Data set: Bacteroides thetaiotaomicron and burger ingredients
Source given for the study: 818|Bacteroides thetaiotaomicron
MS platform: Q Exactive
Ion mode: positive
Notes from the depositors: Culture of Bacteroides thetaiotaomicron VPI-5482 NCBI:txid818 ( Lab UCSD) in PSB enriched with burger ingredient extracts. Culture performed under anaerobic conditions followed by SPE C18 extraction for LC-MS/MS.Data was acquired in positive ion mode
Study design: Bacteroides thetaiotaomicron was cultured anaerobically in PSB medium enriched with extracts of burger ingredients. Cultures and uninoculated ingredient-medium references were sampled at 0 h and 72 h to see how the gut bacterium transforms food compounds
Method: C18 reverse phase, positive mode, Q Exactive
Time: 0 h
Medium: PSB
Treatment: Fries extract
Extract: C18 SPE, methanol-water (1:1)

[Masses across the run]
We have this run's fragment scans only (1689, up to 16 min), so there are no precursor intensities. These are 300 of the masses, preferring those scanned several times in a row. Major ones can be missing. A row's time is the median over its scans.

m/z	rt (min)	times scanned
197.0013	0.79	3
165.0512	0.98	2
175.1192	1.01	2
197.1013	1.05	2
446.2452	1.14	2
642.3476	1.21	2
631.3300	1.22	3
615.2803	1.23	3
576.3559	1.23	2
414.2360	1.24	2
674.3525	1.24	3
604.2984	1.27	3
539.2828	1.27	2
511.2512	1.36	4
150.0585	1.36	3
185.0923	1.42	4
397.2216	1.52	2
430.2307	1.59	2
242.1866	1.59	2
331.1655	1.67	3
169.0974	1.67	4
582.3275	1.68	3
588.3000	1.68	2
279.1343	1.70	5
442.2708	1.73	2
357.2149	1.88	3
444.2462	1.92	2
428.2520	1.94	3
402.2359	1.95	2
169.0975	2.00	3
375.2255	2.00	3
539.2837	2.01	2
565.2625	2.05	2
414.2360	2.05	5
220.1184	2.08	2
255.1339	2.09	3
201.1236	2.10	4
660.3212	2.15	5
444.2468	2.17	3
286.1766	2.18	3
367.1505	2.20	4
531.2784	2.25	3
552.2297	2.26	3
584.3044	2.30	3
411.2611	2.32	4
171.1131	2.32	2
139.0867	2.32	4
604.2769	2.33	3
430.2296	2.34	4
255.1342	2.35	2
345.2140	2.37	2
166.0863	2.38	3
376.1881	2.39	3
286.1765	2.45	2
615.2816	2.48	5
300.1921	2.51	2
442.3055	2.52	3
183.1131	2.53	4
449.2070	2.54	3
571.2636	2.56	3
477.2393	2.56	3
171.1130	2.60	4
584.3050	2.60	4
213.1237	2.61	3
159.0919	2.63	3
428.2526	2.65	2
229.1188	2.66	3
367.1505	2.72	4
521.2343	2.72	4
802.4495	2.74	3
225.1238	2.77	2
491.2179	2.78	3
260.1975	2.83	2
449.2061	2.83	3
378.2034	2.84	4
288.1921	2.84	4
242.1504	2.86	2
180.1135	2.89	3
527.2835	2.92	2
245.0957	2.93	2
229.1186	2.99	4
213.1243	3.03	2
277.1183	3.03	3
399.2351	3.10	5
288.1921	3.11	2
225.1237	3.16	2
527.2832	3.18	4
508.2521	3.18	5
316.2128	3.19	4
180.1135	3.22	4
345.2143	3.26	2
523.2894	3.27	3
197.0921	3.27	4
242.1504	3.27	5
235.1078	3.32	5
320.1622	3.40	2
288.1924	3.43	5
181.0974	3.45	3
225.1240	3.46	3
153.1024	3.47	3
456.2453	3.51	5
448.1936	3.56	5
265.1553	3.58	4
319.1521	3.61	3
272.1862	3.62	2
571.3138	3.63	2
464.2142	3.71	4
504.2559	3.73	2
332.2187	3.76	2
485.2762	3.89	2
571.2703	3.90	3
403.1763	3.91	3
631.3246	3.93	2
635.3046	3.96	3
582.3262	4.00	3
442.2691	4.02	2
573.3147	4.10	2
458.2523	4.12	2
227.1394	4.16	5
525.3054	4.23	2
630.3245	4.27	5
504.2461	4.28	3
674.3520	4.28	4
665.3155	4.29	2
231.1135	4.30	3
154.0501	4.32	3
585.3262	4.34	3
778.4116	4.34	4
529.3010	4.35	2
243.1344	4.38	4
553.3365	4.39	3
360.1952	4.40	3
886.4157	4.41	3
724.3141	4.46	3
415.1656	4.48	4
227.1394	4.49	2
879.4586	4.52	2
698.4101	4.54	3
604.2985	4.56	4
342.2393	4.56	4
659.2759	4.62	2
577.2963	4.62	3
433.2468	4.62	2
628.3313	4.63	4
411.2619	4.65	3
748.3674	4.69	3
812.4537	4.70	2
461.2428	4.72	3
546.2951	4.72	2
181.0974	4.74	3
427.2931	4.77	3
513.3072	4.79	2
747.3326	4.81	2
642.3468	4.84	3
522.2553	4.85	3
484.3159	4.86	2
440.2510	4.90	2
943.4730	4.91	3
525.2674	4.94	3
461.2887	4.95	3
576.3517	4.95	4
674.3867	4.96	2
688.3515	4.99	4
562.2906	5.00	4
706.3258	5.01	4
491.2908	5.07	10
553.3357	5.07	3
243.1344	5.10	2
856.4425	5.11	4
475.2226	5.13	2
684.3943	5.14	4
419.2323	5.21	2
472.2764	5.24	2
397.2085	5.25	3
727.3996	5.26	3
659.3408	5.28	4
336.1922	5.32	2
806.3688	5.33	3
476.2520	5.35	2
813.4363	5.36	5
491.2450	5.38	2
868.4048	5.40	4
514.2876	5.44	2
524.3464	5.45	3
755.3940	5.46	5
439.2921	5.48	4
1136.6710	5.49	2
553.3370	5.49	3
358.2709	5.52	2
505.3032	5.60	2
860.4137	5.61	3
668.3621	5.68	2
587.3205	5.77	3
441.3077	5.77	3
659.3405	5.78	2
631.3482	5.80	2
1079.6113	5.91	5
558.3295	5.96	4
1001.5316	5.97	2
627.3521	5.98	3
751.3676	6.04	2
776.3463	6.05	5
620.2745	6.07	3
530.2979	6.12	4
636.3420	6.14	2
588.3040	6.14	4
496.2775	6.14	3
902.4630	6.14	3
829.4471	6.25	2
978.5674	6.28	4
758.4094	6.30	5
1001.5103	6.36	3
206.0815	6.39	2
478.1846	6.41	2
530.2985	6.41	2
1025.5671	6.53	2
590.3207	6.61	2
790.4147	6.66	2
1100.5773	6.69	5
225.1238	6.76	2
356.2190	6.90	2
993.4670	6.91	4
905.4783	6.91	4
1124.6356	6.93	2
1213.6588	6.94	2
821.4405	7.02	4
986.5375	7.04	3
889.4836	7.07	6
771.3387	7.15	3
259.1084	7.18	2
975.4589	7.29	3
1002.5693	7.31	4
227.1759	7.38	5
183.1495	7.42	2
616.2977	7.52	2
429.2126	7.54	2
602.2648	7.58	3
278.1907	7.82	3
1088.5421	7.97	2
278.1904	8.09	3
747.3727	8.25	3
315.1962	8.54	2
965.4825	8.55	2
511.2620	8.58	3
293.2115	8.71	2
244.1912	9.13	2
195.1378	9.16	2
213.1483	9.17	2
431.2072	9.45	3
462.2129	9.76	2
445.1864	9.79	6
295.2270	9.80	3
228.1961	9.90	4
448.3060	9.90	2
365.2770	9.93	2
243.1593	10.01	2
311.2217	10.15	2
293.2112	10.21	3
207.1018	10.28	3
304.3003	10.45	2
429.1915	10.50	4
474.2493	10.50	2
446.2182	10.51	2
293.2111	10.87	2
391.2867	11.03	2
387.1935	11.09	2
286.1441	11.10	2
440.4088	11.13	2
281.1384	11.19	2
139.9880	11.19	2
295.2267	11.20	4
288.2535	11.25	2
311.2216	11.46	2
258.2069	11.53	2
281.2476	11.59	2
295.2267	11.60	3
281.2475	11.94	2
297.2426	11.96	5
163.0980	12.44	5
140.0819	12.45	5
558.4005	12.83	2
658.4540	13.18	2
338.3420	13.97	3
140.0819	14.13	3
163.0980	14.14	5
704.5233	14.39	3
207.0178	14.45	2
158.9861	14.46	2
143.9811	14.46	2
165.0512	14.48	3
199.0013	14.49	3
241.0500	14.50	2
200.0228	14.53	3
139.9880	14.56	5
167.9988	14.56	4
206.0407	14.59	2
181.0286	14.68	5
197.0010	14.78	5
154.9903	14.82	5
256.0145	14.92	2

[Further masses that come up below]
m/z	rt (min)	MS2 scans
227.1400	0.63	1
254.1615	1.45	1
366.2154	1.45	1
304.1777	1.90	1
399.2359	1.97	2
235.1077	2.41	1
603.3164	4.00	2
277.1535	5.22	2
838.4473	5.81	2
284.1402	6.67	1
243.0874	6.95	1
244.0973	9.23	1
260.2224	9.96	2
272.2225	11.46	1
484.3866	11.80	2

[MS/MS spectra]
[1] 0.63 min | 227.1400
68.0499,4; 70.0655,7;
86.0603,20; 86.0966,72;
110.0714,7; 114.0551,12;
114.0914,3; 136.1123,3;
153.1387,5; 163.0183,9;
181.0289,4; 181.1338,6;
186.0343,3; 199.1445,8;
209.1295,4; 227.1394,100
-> Level 3: C11H18N2O3 | [M+H]+ | cyclo(L-Leu-L-4-Hyp) or isomer | CC(C)CC1NC(=O)C2CC(O)CN2C1=O.
Peak assignments:
- 68.0499 C4H6N+
- 86.0603 C4H8NO+
- 86.0966 C5H12N+
- 114.0551 C5H8NO2+
- 114.0914 C6H12NO+
- 136.1123 C9H14N+
- 153.1387 C9H17N2+
- 181.1338 C10H17N2O+
- 199.1445 C10H19N2O2+
- 227.1394 C11H19N2O3+ (precursor)

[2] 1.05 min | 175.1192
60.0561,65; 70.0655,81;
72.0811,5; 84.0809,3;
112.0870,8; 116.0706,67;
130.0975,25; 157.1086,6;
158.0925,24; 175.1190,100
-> [M+H]+ of Arginine (C6H14N4O2); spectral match. N=C(N)NCCCC(N)C(=O)O.
Peak assignments:
- 70.0655 C4H8N+
- 72.0811 C4H10N+
- 112.0870 C5H10N3+
- 116.0706 C5H10NO2+ (piece *CCCC(N)C(=O)O)
- 130.0975 C5H12N3O+
- 157.1086 C6H13N4O+
- 158.0925 C6H12N3O2+
- 175.1190 C6H15N4O2+ (precursor)

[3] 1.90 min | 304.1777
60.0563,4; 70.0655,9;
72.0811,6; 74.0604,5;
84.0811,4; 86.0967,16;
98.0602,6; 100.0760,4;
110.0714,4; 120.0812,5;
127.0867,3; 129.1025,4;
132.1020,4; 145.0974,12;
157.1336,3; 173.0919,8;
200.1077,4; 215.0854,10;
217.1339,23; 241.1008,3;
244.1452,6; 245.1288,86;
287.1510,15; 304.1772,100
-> Likely N=C(N)NCCCC1NC(=O)C(Cc2ccccc2)NC1=O or a close isomer (C15H21N5O2, [M+H]+). Confidence 0.73. Likely class: Carboxylic acids and derivatives.
Peak assignments:
- 70.0655 C4H8N+
- 72.0811 C4H10N+
- 74.0604 C3H8NO+
- 84.0811 C5H10N+
- 86.0967 C5H12N+
- 98.0602 C5H8NO+
- 100.0760 C5H10NO+
- 110.0714 C5H8N3+
- 120.0812 C8H10N+
- 129.1025 C6H13N2O+
- 132.1020 C6H14NO2+
- 145.0974 C6H13N2O2+
- 200.1077 C13H14NO+
- 217.1339 C13H17N2O+
- 244.1452 C14H18N3O+
- 245.1288 C14H17N2O2+
- 287.1510 C15H19N4O2+
- 304.1772 C15H22N5O2+ (precursor)

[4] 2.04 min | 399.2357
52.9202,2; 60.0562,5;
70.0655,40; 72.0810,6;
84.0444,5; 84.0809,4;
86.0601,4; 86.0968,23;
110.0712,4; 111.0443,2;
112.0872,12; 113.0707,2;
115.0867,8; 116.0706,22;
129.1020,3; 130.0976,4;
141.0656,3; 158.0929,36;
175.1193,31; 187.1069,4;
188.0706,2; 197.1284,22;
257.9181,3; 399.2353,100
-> Level 2: Pyroglutamylisoleucylarginine | C17H30N6O5 | [M+H]+ | CCC(C)C(NC(=O)C1CCC(=O)N1)C(=O)NC(CCCN=C(N)N)C(=O)O A positional isomer or stereoisomer could give the same spectrum.
Peak assignments:
- 70.0655 C4H8N+
- 72.0810 C4H10N+
- 84.0444 C4H6NO+
- 84.0809 C5H10N+
- 86.0968 C5H12N+
- 110.0712 C5H8N3+
- 112.0872 C5H10N3+
- 113.0707 C5H9N2O+
- 115.0867 C5H11N2O+
- 116.0706 C5H10NO2+
- 130.0976 C5H12N3O+
- 141.0656 C6H9N2O2+
- 158.0929 C6H12N3O2+
- 175.1193 C6H15N4O2+
- 197.1284 C10H17N2O2+
- 399.2353 C17H31N6O5+ (precursor)

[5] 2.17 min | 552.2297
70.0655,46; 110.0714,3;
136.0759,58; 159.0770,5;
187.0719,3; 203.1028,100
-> [M+H]+ of C24H33N5O10; a weak lead is CC(NC(=O)C(N)CC(=O)O)C(=O)NC(Cc1ccc(O)cc1)C(=O)N1CCCC1C(=O)NC(CO)C(=O)O or something close to it. Confidence 0.52. Likely class: Polypeptides.
Peak assignments:
- 70.0655 C4H8N+
- 136.0759 C8H10NO+
- 159.0770 C6H11N2O3+
- 203.1028 C8H15N2O4+
Candidates for C24H33N5O10 [M+H]+, with the chance of each:
- CC(NC(=O)C(N)CC(=O)O)C(=O)NC(Cc1ccc(O)cc1)C(=O)N1CCCC1C(=O)NC(CO)C(=O)O 0.24
- NCC(=O)NC(CCC(=O)O)C(=O)NC(Cc1ccc(O)cc1)C(=O)N1CCCC1C(=O)NC(CO)C(=O)O (in silico) 0.03
- other 0.73

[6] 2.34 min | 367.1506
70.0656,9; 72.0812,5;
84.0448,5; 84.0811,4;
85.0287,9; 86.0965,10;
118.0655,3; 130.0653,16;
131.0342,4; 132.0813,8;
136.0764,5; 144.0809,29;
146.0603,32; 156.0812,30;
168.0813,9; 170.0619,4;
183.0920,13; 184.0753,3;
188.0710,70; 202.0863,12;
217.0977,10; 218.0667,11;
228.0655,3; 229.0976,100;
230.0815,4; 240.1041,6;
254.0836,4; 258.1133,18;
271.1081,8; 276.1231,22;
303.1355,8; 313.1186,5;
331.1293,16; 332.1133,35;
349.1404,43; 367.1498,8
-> [M+H]+ of C17H22N2O7. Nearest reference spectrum 1-beta-D-Glucopyranosyl-L-tryptophan, NC(Cc1cn(C2OC(CO)C(O)C(O)C2O)c2ccccc12)C(=O)O; the fit is partial, so an isomer is as likely. (Nucleosides, nucleotides, and analogues > Nucleoside and nucleotide analogues).
Peak assignments:
- 85.0287 C4H5O2+
- 118.0655 C8H8N+
- 130.0653 C9H8N+
- 132.0813 C9H10N+
- 144.0809 C10H10N+
- 146.0603 C9H8NO+
- 156.0812 C11H10N+
- 168.0813 C12H10N+
- 183.0920 C12H11N2+
- 184.0753 C12H10NO+
- 188.0710 C11H10NO2+
- 202.0863 C12H12NO2+
- 218.0667 C8H12NO6+
- 229.0976 C13H13N2O2+
- 230.0815 C13H12NO3+
- 258.1133 C15H16NO3+
- 276.1231 C15H18NO4+
- 303.1355 C16H19N2O4+
- 332.1133 C17H18NO6+
- 367.1498 C17H23N2O7+ (precursor)

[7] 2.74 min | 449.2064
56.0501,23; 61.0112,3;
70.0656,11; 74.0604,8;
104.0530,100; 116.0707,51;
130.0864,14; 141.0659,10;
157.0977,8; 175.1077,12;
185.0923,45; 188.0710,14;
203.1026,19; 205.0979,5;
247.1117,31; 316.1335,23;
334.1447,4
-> [M+H]+ of C18H32N4O7S; a weak lead is CSCCC(NC(=O)C(NC(=O)C(N)C(C)O)C(C)O)C(=O)N1CCCC1C(=O)O or something close to it. Confidence 0.56. Likely class: Carboxylic acids and derivatives.
Peak assignments:
- 56.0501 C3H6N+
- 70.0656 C4H8N+
- 74.0604 C3H8NO+
- 104.0530 C4H10NS+
- 116.0707 C5H10NO2+
- 130.0864 C6H12NO2+
- 141.0659 C6H9N2O2+
- 157.0977 C7H13N2O2+
- 175.1077 C7H15N2O3+
- 185.0923 C8H13N2O3+
- 188.0710 C11H10NO2+
- 203.1026 C8H15N2O4+
- 205.0979 C11H13N2O2+
- 247.1117 C10H19N2O3S+
- 316.1335 C13H22N3O4S+

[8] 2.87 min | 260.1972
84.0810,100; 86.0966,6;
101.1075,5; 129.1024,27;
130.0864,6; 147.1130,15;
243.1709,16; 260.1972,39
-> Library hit: H-Lys-Leu-OH; C12H25N3O3; [M+H]+; CC(C)CC(NC(=O)C(N)CCCCN)C(=O)O. The spectrum does not separate it from Lysyl-Isoleucine (CCC(C)C(NC(=O)C(N)CCCCN)C(=O)O).
Peak assignments:
- 84.0810 C5H10N+
- 86.0966 C5H12N+
- 101.1075 C5H13N2+
- 129.1024 C6H13N2O+
- 130.0864 C6H12NO2+
- 147.1130 C6H15N2O2+
- 243.1709 C12H23N2O3+
- 260.1972 C12H26N3O3+ (precursor)

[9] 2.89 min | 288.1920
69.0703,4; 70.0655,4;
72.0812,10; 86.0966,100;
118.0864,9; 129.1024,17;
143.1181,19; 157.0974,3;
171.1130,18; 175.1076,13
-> [M+H]+ of C13H25N3O4; a weak lead is Ile-Gly-Val, CCC(C)C(N)C(=O)NCC(=O)NC(C(=O)O)C(C)C or something close to it. Confidence 0.57. Likely class: Polypeptides.
Peak assignments:
- 69.0703 C5H9+
- 72.0812 C4H10N+
- 86.0966 C5H12N+
- 118.0864 C5H12NO2+
- 129.1024 C6H13N2O+
- 143.1181 C7H15N2O+
- 171.1130 C8H15N2O2+
- 175.1076 C7H15N2O3+

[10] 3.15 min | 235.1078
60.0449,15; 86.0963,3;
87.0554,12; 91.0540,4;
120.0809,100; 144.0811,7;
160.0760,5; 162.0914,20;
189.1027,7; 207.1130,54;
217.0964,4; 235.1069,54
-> [M+H]+ of C12H14N2O3; a weak lead is CYCLO(-PHE-SER), O=C1NC(Cc2ccccc2)C(=O)NC1CO or something close to it. Confidence 0.63.
Peak assignments:
- 60.0449 C2H6NO+
- 87.0554 C3H7N2O+
- 91.0540 C7H7+
- 120.0809 C8H10N+
- 144.0811 C10H10N+
- 160.0760 C10H10NO+
- 162.0914 C10H12NO+
- 189.1027 C11H13N2O+
- 207.1130 C11H15N2O2+
- 235.1069 C12H15N2O3+ (precursor)

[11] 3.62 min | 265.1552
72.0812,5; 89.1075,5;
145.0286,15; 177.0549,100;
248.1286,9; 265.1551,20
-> [M+H]+ of Feruloylputrescine (C14H20N2O3); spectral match. O(C)c1cc(C=CC(=O)NCCCCN)ccc1O. Class: Phenylpropanoids and polyketides > Cinnamic acids and derivatives.
Peak assignments:
- 72.0812 C4H10N+ (piece *CCCCN)
- 89.1075 C4H13N2+ (piece *NCCCCN)
- 145.0286 C9H5O2+
- 177.0549 C10H9O3+ feruloyl acylium
- 248.1286 C14H18NO3+
- 265.1551 C14H21N2O3+ (precursor)

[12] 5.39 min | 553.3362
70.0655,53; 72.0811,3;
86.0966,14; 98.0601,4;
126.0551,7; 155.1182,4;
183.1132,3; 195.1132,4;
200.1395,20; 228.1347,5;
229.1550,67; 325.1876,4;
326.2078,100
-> [M+H]+ of C26H44N6O7; a weak lead is CCC(C)C(NC(=O)C(N)CC(N)=O)C(=O)N1CCCC1C(=O)N1CCCC1C(=O)NC(CC(C)C)C(=O)O or something close to it. A better scan would help confirm this. Confidence 0.52.
Peak assignments:
- 70.0655 C4H8N+
- 86.0966 C5H12N+
- 98.0601 C5H8NO+
- 126.0551 C6H8NO2+
- 200.1395 C9H18N3O2+
- 228.1347 C10H18N3O3+
- 229.1550 C11H21N2O3+
- 326.2078 C16H28N3O4+

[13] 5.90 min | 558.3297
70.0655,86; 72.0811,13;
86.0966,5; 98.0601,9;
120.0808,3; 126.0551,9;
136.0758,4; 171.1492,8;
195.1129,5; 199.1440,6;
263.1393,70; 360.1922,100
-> Likely CC(C)C(N)C(=O)NC(C(=O)N1CCCC1C(=O)N1CCCC1C(=O)NC(Cc1ccccc1)C(=O)O)C(C)C or a close isomer (C29H43N5O6, [M+H]+). Confidence 0.78. Likely class: Polypeptides.
Peak assignments:
- 70.0655 C4H8N+
- 72.0811 C4H10N+
- 86.0966 C5H12N+
- 98.0601 C5H8NO+
- 126.0551 C6H8NO2+
- 136.0758 C8H10NO+
- 171.1492 C9H19N2O+
- 195.1129 C10H15N2O2+
- 199.1440 C10H19N2O2+
- 263.1393 C14H19N2O3+
- 360.1922 C19H26N3O4+

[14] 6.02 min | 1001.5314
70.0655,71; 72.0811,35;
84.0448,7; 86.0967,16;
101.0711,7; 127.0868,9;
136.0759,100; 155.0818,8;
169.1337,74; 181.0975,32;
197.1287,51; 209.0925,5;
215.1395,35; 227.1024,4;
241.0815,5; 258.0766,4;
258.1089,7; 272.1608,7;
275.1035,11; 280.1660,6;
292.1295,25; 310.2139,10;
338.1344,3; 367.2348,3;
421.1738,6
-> Likely CC(C)CC(NC(=O)C(NC(=O)C1CCCN1C(=O)C(CCC(=O)O)NC(=O)C(CCC(N)=O)NC(=O)C(N)Cc1ccc(O)cc1)C(C)C)C(=O)NCC(=O)N1CCCC1C(=O)NC(C(=O)O)C(C)C or a close isomer (C47H72N10O14, [M+H]+). Confidence 0.74. Likely class: Carboxylic acids and derivatives.
Peak assignments:
- 70.0655 C4H8N+
- 72.0811 C4H10N+
- 84.0448 C4H6NO+
- 86.0967 C5H12N+
- 101.0711 C4H9N2O+
- 127.0868 C6H11N2O+
- 136.0759 C8H10NO+
- 155.0818 C7H11N2O2+
- 169.1337 C9H17N2O+
- 181.0975 C9H13N2O2+
- 197.1287 C10H17N2O2+
- 209.0925 C10H13N2O3+
- 215.1395 C10H19N2O3+
- 241.0815 C10H13N2O5+
- 280.1660 C14H22N3O3+
- 310.2139 C16H28N3O3+

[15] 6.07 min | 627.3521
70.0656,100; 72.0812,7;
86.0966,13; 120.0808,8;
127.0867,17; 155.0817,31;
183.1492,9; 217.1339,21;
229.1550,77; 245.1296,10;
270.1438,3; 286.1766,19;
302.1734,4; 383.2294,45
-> Likely Isoleucine, L-prolyl-phenylalanyl-prolylglycyl-prolyl-, CCC(C)C(NC(=O)C1CCCN1C(=O)CNC(=O)C1CCCN1C(=O)C(Cc1ccccc1)NC(=O)C1CCCN1)C(=O)O or a close isomer (C32H46N6O7, [M+H]+). Confidence 0.74.
Peak assignments:
- 70.0656 C4H8N+
- 72.0812 C4H10N+
- 86.0966 C5H12N+
- 120.0808 C8H10N+
- 127.0867 C6H11N2O+
- 155.0817 C7H11N2O2+
- 183.1492 C10H19N2O+
- 217.1339 C13H17N2O+
- 229.1550 C11H21N2O3+
- 245.1296 C14H17N2O2+
- 286.1766 C13H24N3O4+
- 383.2294 C18H31N4O5+

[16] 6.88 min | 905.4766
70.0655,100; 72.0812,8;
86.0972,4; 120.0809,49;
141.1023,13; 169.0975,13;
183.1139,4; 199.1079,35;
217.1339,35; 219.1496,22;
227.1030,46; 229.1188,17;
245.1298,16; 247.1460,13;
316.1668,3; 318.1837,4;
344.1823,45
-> Likely CC(NC(=O)C(NC(=O)C(N)Cc1ccccc1)C(C)C)C(=O)N1CCCC1C(=O)NC(Cc1ccccc1)C(=O)N1CCCC1C(=O)NC(CCC(=O)O)C(=O)NC(C(=O)O)C(C)C or a close isomer (C46H64N8O11, [M+H]+). Confidence 0.74. Likely class: Carboxylic acids and derivatives.
Peak assignments:
- 70.0655 C4H8N+
- 72.0812 C4H10N+
- 120.0809 C8H10N+
- 141.1023 C7H13N2O+
- 169.0975 C8H13N2O2+
- 183.1139 C9H15N2O2+
- 199.1079 C9H15N2O3+
- 217.1339 C13H17N2O+
- 219.1496 C13H19N2O+
- 227.1030 C10H15N2O4+
- 245.1298 C14H17N2O2+

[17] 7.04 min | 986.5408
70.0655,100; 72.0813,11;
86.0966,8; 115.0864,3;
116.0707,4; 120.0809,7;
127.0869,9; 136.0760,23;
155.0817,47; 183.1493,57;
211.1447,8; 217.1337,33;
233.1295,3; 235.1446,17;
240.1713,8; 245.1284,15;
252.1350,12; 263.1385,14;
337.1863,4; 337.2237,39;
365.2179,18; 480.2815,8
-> [M+H]+ of C51H71N9O11; a weak lead is CCC(C)C(NC(=O)C1CCCN1C(=O)CNC(=O)C1CCCN1C(=O)C(Cc1ccccc1)NC(=O)C1CCCN1C(=O)C(Cc1ccc(O)cc1)NC(=O)C(N)C(C)C)C(=O)N1CCCC1C(=O)O or something close to it. Confidence 0.52.
Peak assignments:
- 70.0655 C4H8N+
- 72.0813 C4H10N+
- 86.0966 C5H12N+
- 116.0707 C5H10NO2+
- 120.0809 C8H10N+
- 127.0869 C6H11N2O+
- 136.0760 C8H10NO+
- 155.0817 C7H11N2O2+
- 183.1493 C10H19N2O+
- 211.1447 C11H19N2O2+
- 217.1337 C13H17N2O+
- 235.1446 C13H19N2O2+
- 240.1713 C12H22N3O2+
- 245.1284 C14H17N2O2+
- 252.1350 C12H18N3O3+
- 263.1385 C14H19N2O3+
Candidates for C51H71N9O11 [M+H]+, with the chance of each:
- CCC(C)C(NC(=O)C1CCCN1C(=O)CNC(=O)C1CCCN1C(=O)C(Cc1ccccc1)NC(=O)C1CCCN1C(=O)C(Cc1ccc(O)cc1)NC(=O)C(N)C(C)C)C(=O)N1CCCC1C(=O)O 0.35
- other 0.65

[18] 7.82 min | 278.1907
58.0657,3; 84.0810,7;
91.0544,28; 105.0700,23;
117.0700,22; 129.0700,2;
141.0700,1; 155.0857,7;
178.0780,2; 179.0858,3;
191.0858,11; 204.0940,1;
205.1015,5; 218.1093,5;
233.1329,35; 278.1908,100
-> [M+H]+, C20H23N, CN(C)CCC=C1c2ccccc2CCc2ccccc21, Amitriptyline [level 2].
Peak assignments:
- 58.0657 C3H8N+ dimethyliminium
- 84.0810 C5H10N+
- 91.0544 C7H7+ benzyl/tropylium
- 105.0700 C8H9+
- 117.0700 C9H9+
- 129.0700 C10H9+
- 141.0700 C11H9+
- 155.0857 C12H11+
- 179.0858 C14H11+
- 191.0858 C15H11+
- 205.1015 C16H13+ (piece *C=C1c2ccccc2CCc2ccccc21)
- 218.1093 C17H14+•
- 233.1329 C18H17+
- 278.1908 C20H24N+ (precursor)

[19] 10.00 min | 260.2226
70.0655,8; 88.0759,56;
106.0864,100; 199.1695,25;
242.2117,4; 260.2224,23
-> Likely N,N-bis(2-hydroxyethyl)decanamide, CCCCCCCCCC(=O)N(CCO)CCO (C14H29NO3, [M+H]+). Confidence 0.77. Likely class: Fatty Acyls.
Peak assignments:
- 70.0655 C4H8N+
- 88.0759 C4H10NO+
- 106.0864 C4H12NO2+ (piece *N(CCO)CCO)
- 199.1695 C12H23O2+
- 260.2224 C14H30NO3+ (precursor)
Candidates for C14H29NO3 [M+H]+, with the chance of each:
- N,N-bis(2-hydroxyethyl)decanamide, CCCCCCCCCC(=O)N(CCO)CCO 0.77
- other 0.23

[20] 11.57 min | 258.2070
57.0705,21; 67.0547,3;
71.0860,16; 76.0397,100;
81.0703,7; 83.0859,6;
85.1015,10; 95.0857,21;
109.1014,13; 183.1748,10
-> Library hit: N-Lauroylglycine; C14H27NO3; [M+H]+; CCCCCCCCCCCC(=O)NCC(=O)O. Branching and double-bond position are not determined by this spectrum. Class: Organic acids and derivatives / Carboxylic acids and derivatives.
Peak assignments:
- 57.0705 C4H9+
- 67.0547 C5H7+
- 71.0860 C5H11+
- 76.0397 C2H6NO2+
- 81.0703 C6H9+
- 83.0859 C6H11+
- 85.1015 C6H13+
- 95.0857 C7H11+
- 109.1014 C8H13+

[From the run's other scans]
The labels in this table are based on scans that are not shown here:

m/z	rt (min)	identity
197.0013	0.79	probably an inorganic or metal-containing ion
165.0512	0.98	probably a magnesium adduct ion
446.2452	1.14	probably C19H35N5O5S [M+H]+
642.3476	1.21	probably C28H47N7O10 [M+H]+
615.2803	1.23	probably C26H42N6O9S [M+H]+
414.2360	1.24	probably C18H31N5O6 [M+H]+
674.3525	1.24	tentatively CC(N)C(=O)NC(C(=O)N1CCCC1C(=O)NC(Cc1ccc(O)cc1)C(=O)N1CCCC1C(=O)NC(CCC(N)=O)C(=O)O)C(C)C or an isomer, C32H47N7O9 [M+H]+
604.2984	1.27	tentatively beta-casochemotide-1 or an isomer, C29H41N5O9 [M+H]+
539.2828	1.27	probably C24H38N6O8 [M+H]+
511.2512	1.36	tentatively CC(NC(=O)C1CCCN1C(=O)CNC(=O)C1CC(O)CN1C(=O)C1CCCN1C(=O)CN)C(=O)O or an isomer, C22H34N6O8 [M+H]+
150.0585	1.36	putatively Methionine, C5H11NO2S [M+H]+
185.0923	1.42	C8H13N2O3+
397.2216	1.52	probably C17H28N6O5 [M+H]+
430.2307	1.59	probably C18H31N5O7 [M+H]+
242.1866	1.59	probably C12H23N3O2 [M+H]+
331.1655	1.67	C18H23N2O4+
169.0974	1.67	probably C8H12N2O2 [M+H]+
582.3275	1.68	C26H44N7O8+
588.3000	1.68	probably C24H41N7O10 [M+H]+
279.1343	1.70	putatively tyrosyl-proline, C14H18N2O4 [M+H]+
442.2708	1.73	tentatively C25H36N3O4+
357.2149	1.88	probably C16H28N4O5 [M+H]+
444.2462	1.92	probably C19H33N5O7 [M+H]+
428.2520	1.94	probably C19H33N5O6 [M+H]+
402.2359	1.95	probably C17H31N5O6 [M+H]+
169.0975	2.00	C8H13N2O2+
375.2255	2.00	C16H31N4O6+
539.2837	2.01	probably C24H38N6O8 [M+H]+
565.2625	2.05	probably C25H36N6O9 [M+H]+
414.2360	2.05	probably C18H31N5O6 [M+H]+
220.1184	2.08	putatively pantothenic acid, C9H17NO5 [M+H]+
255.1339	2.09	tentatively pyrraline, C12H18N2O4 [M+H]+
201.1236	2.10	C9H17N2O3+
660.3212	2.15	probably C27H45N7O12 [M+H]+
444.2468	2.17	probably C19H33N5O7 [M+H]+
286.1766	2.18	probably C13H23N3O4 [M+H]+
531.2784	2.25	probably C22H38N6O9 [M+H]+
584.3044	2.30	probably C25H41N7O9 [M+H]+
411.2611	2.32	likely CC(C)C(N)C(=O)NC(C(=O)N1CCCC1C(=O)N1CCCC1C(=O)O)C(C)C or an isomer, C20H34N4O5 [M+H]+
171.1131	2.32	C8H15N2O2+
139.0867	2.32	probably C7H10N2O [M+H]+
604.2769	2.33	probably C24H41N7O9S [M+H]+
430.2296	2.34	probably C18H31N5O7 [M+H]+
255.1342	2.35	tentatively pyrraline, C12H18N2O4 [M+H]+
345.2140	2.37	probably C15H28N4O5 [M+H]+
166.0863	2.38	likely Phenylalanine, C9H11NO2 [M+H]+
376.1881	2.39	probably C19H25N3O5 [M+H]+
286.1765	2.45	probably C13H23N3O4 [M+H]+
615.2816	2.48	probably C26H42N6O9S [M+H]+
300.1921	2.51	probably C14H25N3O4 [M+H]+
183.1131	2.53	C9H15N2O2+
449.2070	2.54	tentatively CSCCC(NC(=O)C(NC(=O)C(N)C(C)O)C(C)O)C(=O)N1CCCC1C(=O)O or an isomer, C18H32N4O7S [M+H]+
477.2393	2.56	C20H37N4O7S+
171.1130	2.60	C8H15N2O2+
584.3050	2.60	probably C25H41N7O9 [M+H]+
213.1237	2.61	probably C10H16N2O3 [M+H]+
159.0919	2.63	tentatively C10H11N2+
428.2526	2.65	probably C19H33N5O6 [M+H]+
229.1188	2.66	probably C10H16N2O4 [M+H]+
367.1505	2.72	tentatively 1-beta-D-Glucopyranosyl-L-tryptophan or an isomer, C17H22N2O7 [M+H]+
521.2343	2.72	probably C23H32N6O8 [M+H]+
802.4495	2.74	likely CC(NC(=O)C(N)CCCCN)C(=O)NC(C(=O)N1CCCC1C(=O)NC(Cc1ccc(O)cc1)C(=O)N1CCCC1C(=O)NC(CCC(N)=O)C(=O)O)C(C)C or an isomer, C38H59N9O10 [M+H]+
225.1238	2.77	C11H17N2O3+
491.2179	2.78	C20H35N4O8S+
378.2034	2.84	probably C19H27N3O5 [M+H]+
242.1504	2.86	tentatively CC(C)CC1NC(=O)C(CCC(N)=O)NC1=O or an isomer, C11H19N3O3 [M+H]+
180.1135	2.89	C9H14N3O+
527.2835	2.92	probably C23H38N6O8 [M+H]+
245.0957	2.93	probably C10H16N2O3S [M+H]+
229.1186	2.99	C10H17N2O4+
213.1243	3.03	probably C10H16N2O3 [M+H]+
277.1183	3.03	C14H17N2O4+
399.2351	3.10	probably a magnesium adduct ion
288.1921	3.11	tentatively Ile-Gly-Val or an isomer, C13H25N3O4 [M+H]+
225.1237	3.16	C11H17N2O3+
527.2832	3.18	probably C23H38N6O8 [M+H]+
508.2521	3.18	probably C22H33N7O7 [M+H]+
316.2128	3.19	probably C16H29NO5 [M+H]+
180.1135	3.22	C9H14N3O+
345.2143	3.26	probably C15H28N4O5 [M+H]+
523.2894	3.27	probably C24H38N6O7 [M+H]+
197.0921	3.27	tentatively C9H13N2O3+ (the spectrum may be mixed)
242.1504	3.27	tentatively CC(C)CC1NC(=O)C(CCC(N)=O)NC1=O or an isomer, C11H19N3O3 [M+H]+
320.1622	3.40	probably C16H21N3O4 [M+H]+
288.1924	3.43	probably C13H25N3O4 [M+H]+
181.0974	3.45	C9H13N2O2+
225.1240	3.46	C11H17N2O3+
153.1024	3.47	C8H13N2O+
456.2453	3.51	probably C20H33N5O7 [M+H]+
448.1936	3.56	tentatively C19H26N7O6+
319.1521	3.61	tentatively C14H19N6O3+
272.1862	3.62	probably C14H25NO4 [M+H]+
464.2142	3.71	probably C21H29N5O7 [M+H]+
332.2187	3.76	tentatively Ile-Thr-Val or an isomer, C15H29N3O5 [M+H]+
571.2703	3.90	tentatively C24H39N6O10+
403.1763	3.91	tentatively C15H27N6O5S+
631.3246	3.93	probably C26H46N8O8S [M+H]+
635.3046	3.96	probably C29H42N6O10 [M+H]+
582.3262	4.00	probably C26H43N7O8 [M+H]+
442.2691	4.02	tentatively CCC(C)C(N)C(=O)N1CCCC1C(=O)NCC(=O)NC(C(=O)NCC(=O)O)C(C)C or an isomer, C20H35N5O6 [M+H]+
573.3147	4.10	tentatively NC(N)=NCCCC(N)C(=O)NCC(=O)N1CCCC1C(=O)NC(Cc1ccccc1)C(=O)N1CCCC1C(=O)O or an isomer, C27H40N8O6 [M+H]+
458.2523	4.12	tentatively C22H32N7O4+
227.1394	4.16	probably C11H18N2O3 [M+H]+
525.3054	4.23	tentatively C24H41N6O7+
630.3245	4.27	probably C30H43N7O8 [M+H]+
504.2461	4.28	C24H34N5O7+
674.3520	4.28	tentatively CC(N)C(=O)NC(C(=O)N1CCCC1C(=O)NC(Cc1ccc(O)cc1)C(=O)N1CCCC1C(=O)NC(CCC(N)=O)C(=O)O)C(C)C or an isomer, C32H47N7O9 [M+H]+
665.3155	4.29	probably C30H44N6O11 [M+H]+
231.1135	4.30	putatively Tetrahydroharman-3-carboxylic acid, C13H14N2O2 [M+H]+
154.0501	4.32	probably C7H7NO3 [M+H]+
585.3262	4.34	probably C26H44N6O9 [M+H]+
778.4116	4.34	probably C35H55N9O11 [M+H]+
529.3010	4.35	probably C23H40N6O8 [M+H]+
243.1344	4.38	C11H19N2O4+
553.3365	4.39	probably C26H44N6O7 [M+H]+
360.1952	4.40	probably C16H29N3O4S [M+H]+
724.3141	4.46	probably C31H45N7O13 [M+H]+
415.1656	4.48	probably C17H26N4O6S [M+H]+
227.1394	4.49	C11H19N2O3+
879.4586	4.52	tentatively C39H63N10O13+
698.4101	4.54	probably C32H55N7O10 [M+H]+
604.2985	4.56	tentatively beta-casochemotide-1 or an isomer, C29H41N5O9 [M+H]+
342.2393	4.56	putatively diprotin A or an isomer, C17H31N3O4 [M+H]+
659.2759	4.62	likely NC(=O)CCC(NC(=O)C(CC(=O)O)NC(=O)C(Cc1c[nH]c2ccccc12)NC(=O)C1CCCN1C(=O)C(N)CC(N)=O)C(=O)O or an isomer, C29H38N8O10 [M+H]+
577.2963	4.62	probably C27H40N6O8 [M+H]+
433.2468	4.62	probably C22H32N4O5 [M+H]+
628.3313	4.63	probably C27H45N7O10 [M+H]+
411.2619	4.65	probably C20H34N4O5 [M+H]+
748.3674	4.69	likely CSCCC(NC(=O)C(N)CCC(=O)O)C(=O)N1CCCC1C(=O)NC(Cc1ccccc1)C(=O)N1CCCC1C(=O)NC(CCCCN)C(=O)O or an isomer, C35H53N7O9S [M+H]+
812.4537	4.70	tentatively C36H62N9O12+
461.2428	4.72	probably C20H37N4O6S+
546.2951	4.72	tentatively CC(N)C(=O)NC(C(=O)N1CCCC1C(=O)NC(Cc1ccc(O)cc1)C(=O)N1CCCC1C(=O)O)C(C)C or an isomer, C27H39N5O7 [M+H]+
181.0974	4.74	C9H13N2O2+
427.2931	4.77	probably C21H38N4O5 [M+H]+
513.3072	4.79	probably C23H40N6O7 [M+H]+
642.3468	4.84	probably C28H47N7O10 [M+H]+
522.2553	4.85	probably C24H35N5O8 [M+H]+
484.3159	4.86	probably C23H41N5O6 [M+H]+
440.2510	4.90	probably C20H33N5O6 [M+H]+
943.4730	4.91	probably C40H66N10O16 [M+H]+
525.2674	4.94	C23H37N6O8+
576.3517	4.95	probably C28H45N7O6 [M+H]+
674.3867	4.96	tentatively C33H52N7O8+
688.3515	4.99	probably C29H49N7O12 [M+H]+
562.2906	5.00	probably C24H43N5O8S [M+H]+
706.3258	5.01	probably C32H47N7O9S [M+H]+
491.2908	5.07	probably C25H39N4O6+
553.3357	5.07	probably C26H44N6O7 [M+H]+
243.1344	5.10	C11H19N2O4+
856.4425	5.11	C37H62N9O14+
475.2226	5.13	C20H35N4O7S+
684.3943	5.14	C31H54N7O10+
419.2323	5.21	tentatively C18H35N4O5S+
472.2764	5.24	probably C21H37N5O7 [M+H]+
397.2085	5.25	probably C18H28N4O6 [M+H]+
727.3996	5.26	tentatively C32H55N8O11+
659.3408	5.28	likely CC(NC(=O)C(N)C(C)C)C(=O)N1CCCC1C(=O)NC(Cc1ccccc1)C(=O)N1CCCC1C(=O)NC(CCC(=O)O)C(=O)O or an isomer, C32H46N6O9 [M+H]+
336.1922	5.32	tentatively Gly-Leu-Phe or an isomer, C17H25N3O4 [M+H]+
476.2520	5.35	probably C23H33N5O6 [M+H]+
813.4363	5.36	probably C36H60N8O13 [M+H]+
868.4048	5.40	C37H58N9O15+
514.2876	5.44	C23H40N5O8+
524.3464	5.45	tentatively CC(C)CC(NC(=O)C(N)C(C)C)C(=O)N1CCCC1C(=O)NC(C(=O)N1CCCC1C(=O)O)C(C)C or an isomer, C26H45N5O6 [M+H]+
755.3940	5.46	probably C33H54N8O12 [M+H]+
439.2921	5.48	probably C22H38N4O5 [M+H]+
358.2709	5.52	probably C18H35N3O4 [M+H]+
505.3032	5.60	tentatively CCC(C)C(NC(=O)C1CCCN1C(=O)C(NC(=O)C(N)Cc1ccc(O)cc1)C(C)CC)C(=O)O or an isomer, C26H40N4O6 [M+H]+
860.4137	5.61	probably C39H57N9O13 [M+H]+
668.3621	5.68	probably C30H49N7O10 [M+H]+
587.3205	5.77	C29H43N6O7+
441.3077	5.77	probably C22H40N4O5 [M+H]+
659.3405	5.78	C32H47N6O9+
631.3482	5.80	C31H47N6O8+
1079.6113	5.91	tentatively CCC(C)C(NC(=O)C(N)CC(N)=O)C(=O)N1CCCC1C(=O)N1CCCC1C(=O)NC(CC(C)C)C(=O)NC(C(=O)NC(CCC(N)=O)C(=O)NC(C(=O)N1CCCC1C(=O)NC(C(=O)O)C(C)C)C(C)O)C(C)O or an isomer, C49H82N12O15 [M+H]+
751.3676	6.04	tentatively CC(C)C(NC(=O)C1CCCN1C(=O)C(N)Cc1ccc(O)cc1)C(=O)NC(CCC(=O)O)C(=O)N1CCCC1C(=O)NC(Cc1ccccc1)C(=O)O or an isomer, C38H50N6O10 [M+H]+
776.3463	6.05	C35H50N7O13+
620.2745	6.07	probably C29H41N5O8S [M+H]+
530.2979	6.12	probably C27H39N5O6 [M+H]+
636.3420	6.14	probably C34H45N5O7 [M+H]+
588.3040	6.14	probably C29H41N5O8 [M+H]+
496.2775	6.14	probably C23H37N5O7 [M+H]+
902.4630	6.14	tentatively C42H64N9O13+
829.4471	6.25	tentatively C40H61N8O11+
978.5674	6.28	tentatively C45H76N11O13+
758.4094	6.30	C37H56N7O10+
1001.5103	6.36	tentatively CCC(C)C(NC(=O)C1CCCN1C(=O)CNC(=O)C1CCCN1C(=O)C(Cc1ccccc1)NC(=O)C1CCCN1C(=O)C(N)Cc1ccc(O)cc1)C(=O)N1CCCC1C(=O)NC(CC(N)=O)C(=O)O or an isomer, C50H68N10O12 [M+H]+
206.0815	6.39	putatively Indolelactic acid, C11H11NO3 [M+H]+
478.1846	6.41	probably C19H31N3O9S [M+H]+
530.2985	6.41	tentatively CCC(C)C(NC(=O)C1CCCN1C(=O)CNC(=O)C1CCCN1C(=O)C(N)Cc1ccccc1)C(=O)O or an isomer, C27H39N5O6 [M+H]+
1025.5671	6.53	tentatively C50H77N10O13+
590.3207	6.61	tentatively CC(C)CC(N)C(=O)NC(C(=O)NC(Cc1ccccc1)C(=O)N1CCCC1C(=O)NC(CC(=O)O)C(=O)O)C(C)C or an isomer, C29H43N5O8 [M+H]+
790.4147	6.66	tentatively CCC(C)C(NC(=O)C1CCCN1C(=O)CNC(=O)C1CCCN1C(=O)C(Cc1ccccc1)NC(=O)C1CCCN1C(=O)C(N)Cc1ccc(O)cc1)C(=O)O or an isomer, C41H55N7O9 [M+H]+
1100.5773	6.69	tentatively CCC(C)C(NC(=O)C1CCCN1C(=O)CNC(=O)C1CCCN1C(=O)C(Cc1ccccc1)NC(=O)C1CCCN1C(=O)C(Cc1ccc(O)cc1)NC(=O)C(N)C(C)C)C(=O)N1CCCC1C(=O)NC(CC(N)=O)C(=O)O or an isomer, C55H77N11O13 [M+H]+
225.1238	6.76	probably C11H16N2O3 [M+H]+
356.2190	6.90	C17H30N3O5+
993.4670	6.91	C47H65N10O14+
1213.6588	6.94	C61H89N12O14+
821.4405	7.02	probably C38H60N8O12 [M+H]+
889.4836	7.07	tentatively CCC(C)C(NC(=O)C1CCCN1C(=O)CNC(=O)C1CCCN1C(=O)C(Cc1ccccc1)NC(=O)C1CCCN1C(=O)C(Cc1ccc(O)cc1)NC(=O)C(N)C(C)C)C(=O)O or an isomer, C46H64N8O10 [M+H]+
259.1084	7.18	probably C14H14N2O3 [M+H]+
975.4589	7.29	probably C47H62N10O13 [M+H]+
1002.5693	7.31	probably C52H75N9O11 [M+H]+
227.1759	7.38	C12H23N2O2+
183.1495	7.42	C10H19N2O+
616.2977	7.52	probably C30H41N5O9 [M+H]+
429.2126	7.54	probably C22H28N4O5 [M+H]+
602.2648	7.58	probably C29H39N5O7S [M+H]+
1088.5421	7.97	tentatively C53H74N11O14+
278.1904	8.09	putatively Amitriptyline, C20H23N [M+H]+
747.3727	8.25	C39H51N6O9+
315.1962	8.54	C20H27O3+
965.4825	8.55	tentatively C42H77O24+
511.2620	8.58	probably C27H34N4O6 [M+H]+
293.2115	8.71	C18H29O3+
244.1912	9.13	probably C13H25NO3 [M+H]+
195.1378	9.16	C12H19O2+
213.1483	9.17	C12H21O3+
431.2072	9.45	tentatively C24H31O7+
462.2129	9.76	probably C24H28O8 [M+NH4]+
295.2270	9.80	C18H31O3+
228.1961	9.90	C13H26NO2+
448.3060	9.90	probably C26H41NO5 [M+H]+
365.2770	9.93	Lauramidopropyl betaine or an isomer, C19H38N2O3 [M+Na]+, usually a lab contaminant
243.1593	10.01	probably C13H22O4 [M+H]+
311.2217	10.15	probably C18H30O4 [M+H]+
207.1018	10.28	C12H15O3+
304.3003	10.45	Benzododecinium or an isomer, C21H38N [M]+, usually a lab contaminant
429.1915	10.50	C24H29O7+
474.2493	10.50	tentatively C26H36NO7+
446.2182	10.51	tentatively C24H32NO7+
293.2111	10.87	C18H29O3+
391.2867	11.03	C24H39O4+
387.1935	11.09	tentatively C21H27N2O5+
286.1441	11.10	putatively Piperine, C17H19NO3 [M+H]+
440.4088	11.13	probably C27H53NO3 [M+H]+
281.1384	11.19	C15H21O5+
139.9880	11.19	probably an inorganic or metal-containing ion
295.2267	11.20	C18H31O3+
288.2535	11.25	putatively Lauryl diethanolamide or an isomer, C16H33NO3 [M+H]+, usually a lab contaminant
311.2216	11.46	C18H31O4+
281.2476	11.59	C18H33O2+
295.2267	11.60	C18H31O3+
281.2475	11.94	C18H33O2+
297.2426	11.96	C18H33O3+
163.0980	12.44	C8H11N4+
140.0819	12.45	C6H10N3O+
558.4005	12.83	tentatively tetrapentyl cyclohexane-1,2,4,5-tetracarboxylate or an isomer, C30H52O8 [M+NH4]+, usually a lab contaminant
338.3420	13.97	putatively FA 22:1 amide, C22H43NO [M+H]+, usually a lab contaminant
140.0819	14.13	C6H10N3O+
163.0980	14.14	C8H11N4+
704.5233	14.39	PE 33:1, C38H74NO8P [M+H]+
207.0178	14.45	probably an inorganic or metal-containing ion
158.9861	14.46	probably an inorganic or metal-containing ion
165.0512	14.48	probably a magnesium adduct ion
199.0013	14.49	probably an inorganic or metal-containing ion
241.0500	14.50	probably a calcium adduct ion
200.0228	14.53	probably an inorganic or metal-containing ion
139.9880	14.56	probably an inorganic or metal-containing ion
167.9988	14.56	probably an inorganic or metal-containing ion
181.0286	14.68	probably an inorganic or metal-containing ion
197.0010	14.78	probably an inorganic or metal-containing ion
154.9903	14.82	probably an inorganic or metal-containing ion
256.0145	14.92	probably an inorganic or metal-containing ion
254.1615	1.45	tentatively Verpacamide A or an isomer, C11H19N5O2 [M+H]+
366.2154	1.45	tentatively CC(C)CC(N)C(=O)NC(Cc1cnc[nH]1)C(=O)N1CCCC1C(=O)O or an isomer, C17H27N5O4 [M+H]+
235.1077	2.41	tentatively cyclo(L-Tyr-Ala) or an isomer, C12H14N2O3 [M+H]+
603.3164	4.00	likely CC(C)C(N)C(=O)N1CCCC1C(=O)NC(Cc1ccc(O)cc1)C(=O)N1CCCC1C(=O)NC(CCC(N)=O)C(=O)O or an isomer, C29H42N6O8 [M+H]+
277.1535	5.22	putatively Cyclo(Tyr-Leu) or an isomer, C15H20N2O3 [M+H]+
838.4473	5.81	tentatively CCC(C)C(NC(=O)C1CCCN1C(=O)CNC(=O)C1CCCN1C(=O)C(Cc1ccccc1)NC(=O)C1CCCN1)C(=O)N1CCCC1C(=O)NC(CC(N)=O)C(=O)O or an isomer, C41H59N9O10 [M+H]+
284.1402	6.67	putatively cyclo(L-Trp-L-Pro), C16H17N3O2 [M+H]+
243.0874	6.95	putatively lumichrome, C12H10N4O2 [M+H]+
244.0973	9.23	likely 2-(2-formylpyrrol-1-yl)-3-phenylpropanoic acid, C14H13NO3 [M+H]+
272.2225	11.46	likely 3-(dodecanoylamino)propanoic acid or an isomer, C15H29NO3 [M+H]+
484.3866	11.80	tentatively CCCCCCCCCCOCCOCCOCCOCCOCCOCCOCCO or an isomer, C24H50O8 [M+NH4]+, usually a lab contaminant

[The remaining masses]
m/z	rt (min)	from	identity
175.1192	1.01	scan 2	putatively Arginine, C6H14N4O2 [M+H]+
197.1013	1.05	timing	probably [M+Na]+ of the molecule that gives 175.1192 (putatively Arginine)
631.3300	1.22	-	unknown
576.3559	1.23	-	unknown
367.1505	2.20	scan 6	tentatively 1-beta-D-Glucopyranosyl-L-tryptophan or an isomer, C17H22N2O7 [M+H]+
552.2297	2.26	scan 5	tentatively CC(NC(=O)C(N)CC(=O)O)C(=O)NC(Cc1ccc(O)cc1)C(=O)N1CCCC1C(=O)NC(CO)C(=O)O or an isomer, C24H33N5O10 [M+H]+
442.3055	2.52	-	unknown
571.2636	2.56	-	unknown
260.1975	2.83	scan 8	putatively H-Lys-Leu-OH or an isomer, C12H25N3O3 [M+H]+
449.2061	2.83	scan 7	tentatively CSCCC(NC(=O)C(NC(=O)C(N)C(C)O)C(C)O)C(=O)N1CCCC1C(=O)O or an isomer, C18H32N4O7S [M+H]+
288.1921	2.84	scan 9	tentatively Ile-Gly-Val or an isomer, C13H25N3O4 [M+H]+
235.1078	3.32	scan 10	tentatively CYCLO(-PHE-SER) or an isomer, C12H14N2O3 [M+H]+
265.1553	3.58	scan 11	putatively Feruloylputrescine, C14H20N2O3 [M+H]+
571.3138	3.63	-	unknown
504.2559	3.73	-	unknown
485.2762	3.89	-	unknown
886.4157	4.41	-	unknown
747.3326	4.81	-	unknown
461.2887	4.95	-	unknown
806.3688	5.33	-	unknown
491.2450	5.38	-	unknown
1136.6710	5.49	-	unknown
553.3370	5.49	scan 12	tentatively CCC(C)C(NC(=O)C(N)CC(N)=O)C(=O)N1CCCC1C(=O)N1CCCC1C(=O)NC(CC(C)C)C(=O)O or an isomer, C26H44N6O7 [M+H]+
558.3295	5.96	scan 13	likely CC(C)C(N)C(=O)NC(C(=O)N1CCCC1C(=O)N1CCCC1C(=O)NC(Cc1ccccc1)C(=O)O)C(C)C or an isomer, C29H43N5O6 [M+H]+
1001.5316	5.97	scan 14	likely CC(C)CC(NC(=O)C(NC(=O)C1CCCN1C(=O)C(CCC(=O)O)NC(=O)C(CCC(N)=O)NC(=O)C(N)Cc1ccc(O)cc1)C(C)C)C(=O)NCC(=O)N1CCCC1C(=O)NC(C(=O)O)C(C)C or an isomer, C47H72N10O14 [M+H]+
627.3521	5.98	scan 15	likely Isoleucine, L-prolyl-phenylalanyl-prolylglycyl-prolyl- or an isomer, C32H46N6O7 [M+H]+
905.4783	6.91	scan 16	likely CC(NC(=O)C(NC(=O)C(N)Cc1ccccc1)C(C)C)C(=O)N1CCCC1C(=O)NC(Cc1ccccc1)C(=O)N1CCCC1C(=O)NC(CCC(=O)O)C(=O)NC(C(=O)O)C(C)C or an isomer, C46H64N8O11 [M+H]+
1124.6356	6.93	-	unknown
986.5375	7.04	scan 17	tentatively CCC(C)C(NC(=O)C1CCCN1C(=O)CNC(=O)C1CCCN1C(=O)C(Cc1ccccc1)NC(=O)C1CCCN1C(=O)C(Cc1ccc(O)cc1)NC(=O)C(N)C(C)C)C(=O)N1CCCC1C(=O)O or an isomer, C51H71N9O11 [M+H]+
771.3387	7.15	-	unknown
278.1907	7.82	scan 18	putatively Amitriptyline, C20H23N [M+H]+
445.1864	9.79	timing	probably [M+H]+ of the molecule that gives 462.2129 (C24H28O8)
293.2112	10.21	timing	probably [M+H-H2O]+ of the molecule that gives 311.2217 (C18H30O4)
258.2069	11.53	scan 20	putatively N-Lauroylglycine or an isomer, C14H27NO3 [M+H]+
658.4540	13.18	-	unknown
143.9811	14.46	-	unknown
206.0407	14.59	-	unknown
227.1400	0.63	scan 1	tentatively cyclo(L-Leu-L-4-Hyp) or an isomer, C11H18N2O3 [M+H]+
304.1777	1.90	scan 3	likely N=C(N)NCCCC1NC(=O)C(Cc2ccccc2)NC1=O or an isomer, C15H21N5O2 [M+H]+
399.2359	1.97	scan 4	putatively Pyroglutamylisoleucylarginine or an isomer, C17H30N6O5 [M+H]+
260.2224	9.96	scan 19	likely N,N-bis(2-hydroxyethyl)decanamide, C14H29NO3 [M+H]+, usually a lab contaminant

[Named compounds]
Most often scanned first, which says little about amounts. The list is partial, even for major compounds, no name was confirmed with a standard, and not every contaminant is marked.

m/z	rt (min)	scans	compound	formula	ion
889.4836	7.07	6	tentatively CCC(C)C(NC(=O)C1CCCN1C(=O)CNC(=O)C1CCCN1C(=O)C(Cc1ccccc1)NC(=O)C1CCCN1C(=O)C(Cc1ccc(O)cc1)NC(=O)C(N)C(C)C)C(=O)O or an isomer	C46H64N8O10	[M+H]+
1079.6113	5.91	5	tentatively CCC(C)C(NC(=O)C(N)CC(N)=O)C(=O)N1CCCC1C(=O)N1CCCC1C(=O)NC(CC(C)C)C(=O)NC(C(=O)NC(CCC(N)=O)C(=O)NC(C(=O)N1CCCC1C(=O)NC(C(=O)O)C(C)C)C(C)O)C(C)O or an isomer	C49H82N12O15	[M+H]+
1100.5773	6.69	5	tentatively CCC(C)C(NC(=O)C1CCCN1C(=O)CNC(=O)C1CCCN1C(=O)C(Cc1ccccc1)NC(=O)C1CCCN1C(=O)C(Cc1ccc(O)cc1)NC(=O)C(N)C(C)C)C(=O)N1CCCC1C(=O)NC(CC(N)=O)C(=O)O or an isomer	C55H77N11O13	[M+H]+
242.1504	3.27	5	tentatively CC(C)CC1NC(=O)C(CCC(N)=O)NC1=O or an isomer	C11H19N3O3	[M+H]+
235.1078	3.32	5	tentatively CYCLO(-PHE-SER) or an isomer	C12H14N2O3	[M+H]+
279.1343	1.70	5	putatively tyrosyl-proline	C14H18N2O4	[M+H]+
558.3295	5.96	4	likely CC(C)C(N)C(=O)NC(C(=O)N1CCCC1C(=O)N1CCCC1C(=O)NC(Cc1ccccc1)C(=O)O)C(C)C or an isomer	C29H43N5O6	[M+H]+
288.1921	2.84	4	tentatively Ile-Gly-Val or an isomer	C13H25N3O4	[M+H]+
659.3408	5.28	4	likely CC(NC(=O)C(N)C(C)C)C(=O)N1CCCC1C(=O)NC(Cc1ccccc1)C(=O)N1CCCC1C(=O)NC(CCC(=O)O)C(=O)O or an isomer	C32H46N6O9	[M+H]+
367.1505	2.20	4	tentatively 1-beta-D-Glucopyranosyl-L-tryptophan or an isomer	C17H22N2O7	[M+H]+
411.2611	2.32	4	likely CC(C)C(N)C(=O)NC(C(=O)N1CCCC1C(=O)N1CCCC1C(=O)O)C(C)C or an isomer	C20H34N4O5	[M+H]+
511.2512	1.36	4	tentatively CC(NC(=O)C1CCCN1C(=O)CNC(=O)C1CC(O)CN1C(=O)C1CCCN1C(=O)CN)C(=O)O or an isomer	C22H34N6O8	[M+H]+
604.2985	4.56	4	tentatively beta-casochemotide-1 or an isomer	C29H41N5O9	[M+H]+
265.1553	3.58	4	putatively Feruloylputrescine	C14H20N2O3	[M+H]+
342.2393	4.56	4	putatively diprotin A or an isomer	C17H31N3O4	[M+H]+
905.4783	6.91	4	likely CC(NC(=O)C(NC(=O)C(N)Cc1ccccc1)C(C)C)C(=O)N1CCCC1C(=O)NC(Cc1ccccc1)C(=O)N1CCCC1C(=O)NC(CCC(=O)O)C(=O)NC(C(=O)O)C(C)C or an isomer	C46H64N8O11	[M+H]+
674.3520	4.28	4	tentatively CC(N)C(=O)NC(C(=O)N1CCCC1C(=O)NC(Cc1ccc(O)cc1)C(=O)N1CCCC1C(=O)NC(CCC(N)=O)C(=O)O)C(C)C or an isomer	C32H47N7O9	[M+H]+
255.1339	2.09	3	tentatively pyrraline	C12H18N2O4	[M+H]+
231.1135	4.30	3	putatively Tetrahydroharman-3-carboxylic acid	C13H14N2O2	[M+H]+
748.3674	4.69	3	likely CSCCC(NC(=O)C(N)CCC(=O)O)C(=O)N1CCCC1C(=O)NC(Cc1ccccc1)C(=O)N1CCCC1C(=O)NC(CCCCN)C(=O)O or an isomer	C35H53N7O9S	[M+H]+
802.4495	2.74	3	likely CC(NC(=O)C(N)CCCCN)C(=O)NC(C(=O)N1CCCC1C(=O)NC(Cc1ccc(O)cc1)C(=O)N1CCCC1C(=O)NC(CCC(N)=O)C(=O)O)C(C)C or an isomer	C38H59N9O10	[M+H]+
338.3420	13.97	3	putatively FA 22:1 amide, usually a lab contaminant	C22H43NO	[M+H]+
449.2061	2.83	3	tentatively CSCCC(NC(=O)C(NC(=O)C(N)C(C)O)C(C)O)C(=O)N1CCCC1C(=O)O or an isomer	C18H32N4O7S	[M+H]+
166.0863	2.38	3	likely Phenylalanine	C9H11NO2	[M+H]+
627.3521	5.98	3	likely Isoleucine, L-prolyl-phenylalanyl-prolylglycyl-prolyl- or an isomer	C32H46N6O7	[M+H]+
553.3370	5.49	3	tentatively CCC(C)C(NC(=O)C(N)CC(N)=O)C(=O)N1CCCC1C(=O)N1CCCC1C(=O)NC(CC(C)C)C(=O)O or an isomer	C26H44N6O7	[M+H]+
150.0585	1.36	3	putatively Methionine	C5H11NO2S	[M+H]+
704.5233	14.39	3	PE 33:1	C38H74NO8P	[M+H]+
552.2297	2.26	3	tentatively CC(NC(=O)C(N)CC(=O)O)C(=O)NC(Cc1ccc(O)cc1)C(=O)N1CCCC1C(=O)NC(CO)C(=O)O or an isomer	C24H33N5O10	[M+H]+
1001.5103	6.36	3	tentatively CCC(C)C(NC(=O)C1CCCN1C(=O)CNC(=O)C1CCCN1C(=O)C(Cc1ccccc1)NC(=O)C1CCCN1C(=O)C(N)Cc1ccc(O)cc1)C(=O)N1CCCC1C(=O)NC(CC(N)=O)C(=O)O or an isomer	C50H68N10O12	[M+H]+
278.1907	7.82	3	putatively Amitriptyline	C20H23N	[M+H]+
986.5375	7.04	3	tentatively CCC(C)C(NC(=O)C1CCCN1C(=O)CNC(=O)C1CCCN1C(=O)C(Cc1ccccc1)NC(=O)C1CCCN1C(=O)C(Cc1ccc(O)cc1)NC(=O)C(N)C(C)C)C(=O)N1CCCC1C(=O)O or an isomer	C51H71N9O11	[M+H]+
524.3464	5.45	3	tentatively CC(C)CC(NC(=O)C(N)C(C)C)C(=O)N1CCCC1C(=O)NC(C(=O)N1CCCC1C(=O)O)C(C)C or an isomer	C26H45N5O6	[M+H]+
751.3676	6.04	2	tentatively CC(C)C(NC(=O)C1CCCN1C(=O)C(N)Cc1ccc(O)cc1)C(=O)NC(CCC(=O)O)C(=O)N1CCCC1C(=O)NC(Cc1ccccc1)C(=O)O or an isomer	C38H50N6O10	[M+H]+
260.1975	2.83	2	putatively H-Lys-Leu-OH or an isomer	C12H25N3O3	[M+H]+
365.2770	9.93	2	Lauramidopropyl betaine or an isomer, usually a lab contaminant	C19H38N2O3	[M+Na]+
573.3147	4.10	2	tentatively NC(N)=NCCCC(N)C(=O)NCC(=O)N1CCCC1C(=O)NC(Cc1ccccc1)C(=O)N1CCCC1C(=O)O or an isomer	C27H40N8O6	[M+H]+
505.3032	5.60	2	tentatively CCC(C)C(NC(=O)C1CCCN1C(=O)C(NC(=O)C(N)Cc1ccc(O)cc1)C(C)CC)C(=O)O or an isomer	C26H40N4O6	[M+H]+
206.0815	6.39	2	putatively Indolelactic acid	C11H11NO3	[M+H]+
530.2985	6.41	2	tentatively CCC(C)C(NC(=O)C1CCCN1C(=O)CNC(=O)C1CCCN1C(=O)C(N)Cc1ccccc1)C(=O)O or an isomer	C27H39N5O6	[M+H]+
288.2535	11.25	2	putatively Lauryl diethanolamide or an isomer, usually a lab contaminant	C16H33NO3	[M+H]+
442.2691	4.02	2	tentatively CCC(C)C(N)C(=O)N1CCCC1C(=O)NCC(=O)NC(C(=O)NCC(=O)O)C(C)C or an isomer	C20H35N5O6	[M+H]+
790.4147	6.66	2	tentatively CCC(C)C(NC(=O)C1CCCN1C(=O)CNC(=O)C1CCCN1C(=O)C(Cc1ccccc1)NC(=O)C1CCCN1C(=O)C(N)Cc1ccc(O)cc1)C(=O)O or an isomer	C41H55N7O9	[M+H]+
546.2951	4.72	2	tentatively CC(N)C(=O)NC(C(=O)N1CCCC1C(=O)NC(Cc1ccc(O)cc1)C(=O)N1CCCC1C(=O)O)C(C)C or an isomer	C27H39N5O7	[M+H]+
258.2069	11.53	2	putatively N-Lauroylglycine or an isomer	C14H27NO3	[M+H]+
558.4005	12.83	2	tentatively tetrapentyl cyclohexane-1,2,4,5-tetracarboxylate or an isomer, usually a lab contaminant	C30H52O8	[M+NH4]+
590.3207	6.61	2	tentatively CC(C)CC(N)C(=O)NC(C(=O)NC(Cc1ccccc1)C(=O)N1CCCC1C(=O)NC(CC(=O)O)C(=O)O)C(C)C or an isomer	C29H43N5O8	[M+H]+
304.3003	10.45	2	Benzododecinium or an isomer, usually a lab contaminant	C21H38N	[M]+
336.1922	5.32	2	tentatively Gly-Leu-Phe or an isomer	C17H25N3O4	[M+H]+
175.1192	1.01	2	putatively Arginine	C6H14N4O2	[M+H]+
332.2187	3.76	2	tentatively Ile-Thr-Val or an isomer	C15H29N3O5	[M+H]+
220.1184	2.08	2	putatively pantothenic acid	C9H17NO5	[M+H]+
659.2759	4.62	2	likely NC(=O)CCC(NC(=O)C(CC(=O)O)NC(=O)C(Cc1c[nH]c2ccccc12)NC(=O)C1CCCN1C(=O)C(N)CC(N)=O)C(=O)O or an isomer	C29H38N8O10	[M+H]+
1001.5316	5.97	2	likely CC(C)CC(NC(=O)C(NC(=O)C1CCCN1C(=O)C(CCC(=O)O)NC(=O)C(CCC(N)=O)NC(=O)C(N)Cc1ccc(O)cc1)C(C)C)C(=O)NCC(=O)N1CCCC1C(=O)NC(C(=O)O)C(C)C or an isomer	C47H72N10O14	[M+H]+
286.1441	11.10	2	putatively Piperine	C17H19NO3	[M+H]+
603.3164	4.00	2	likely CC(C)C(N)C(=O)N1CCCC1C(=O)NC(Cc1ccc(O)cc1)C(=O)N1CCCC1C(=O)NC(CCC(N)=O)C(=O)O or an isomer	C29H42N6O8	[M+H]+
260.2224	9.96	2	likely N,N-bis(2-hydroxyethyl)decanamide, usually a lab contaminant	C14H29NO3	[M+H]+
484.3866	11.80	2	tentatively CCCCCCCCCCOCCOCCOCCOCCOCCOCCOCCO or an isomer, usually a lab contaminant	C24H50O8	[M+NH4]+
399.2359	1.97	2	putatively Pyroglutamylisoleucylarginine or an isomer	C17H30N6O5	[M+H]+
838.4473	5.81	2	tentatively CCC(C)C(NC(=O)C1CCCN1C(=O)CNC(=O)C1CCCN1C(=O)C(Cc1ccccc1)NC(=O)C1CCCN1)C(=O)N1CCCC1C(=O)NC(CC(N)=O)C(=O)O or an isomer	C41H59N9O10	[M+H]+
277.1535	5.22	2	putatively Cyclo(Tyr-Leu) or an isomer	C15H20N2O3	[M+H]+
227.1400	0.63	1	tentatively cyclo(L-Leu-L-4-Hyp) or an isomer	C11H18N2O3	[M+H]+
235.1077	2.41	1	tentatively cyclo(L-Tyr-Ala) or an isomer	C12H14N2O3	[M+H]+
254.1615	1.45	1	tentatively Verpacamide A or an isomer	C11H19N5O2	[M+H]+
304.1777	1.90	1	likely N=C(N)NCCCC1NC(=O)C(Cc2ccccc2)NC1=O or an isomer	C15H21N5O2	[M+H]+
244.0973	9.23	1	likely 2-(2-formylpyrrol-1-yl)-3-phenylpropanoic acid	C14H13NO3	[M+H]+
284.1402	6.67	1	putatively cyclo(L-Trp-L-Pro)	C16H17N3O2	[M+H]+
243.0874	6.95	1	putatively lumichrome	C12H10N4O2	[M+H]+
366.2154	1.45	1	tentatively CC(C)CC(N)C(=O)NC(Cc1cnc[nH]1)C(=O)N1CCCC1C(=O)O or an isomer	C17H27N5O4	[M+H]+
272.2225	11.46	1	likely 3-(dodecanoylamino)propanoic acid or an isomer	C15H29NO3	[M+H]+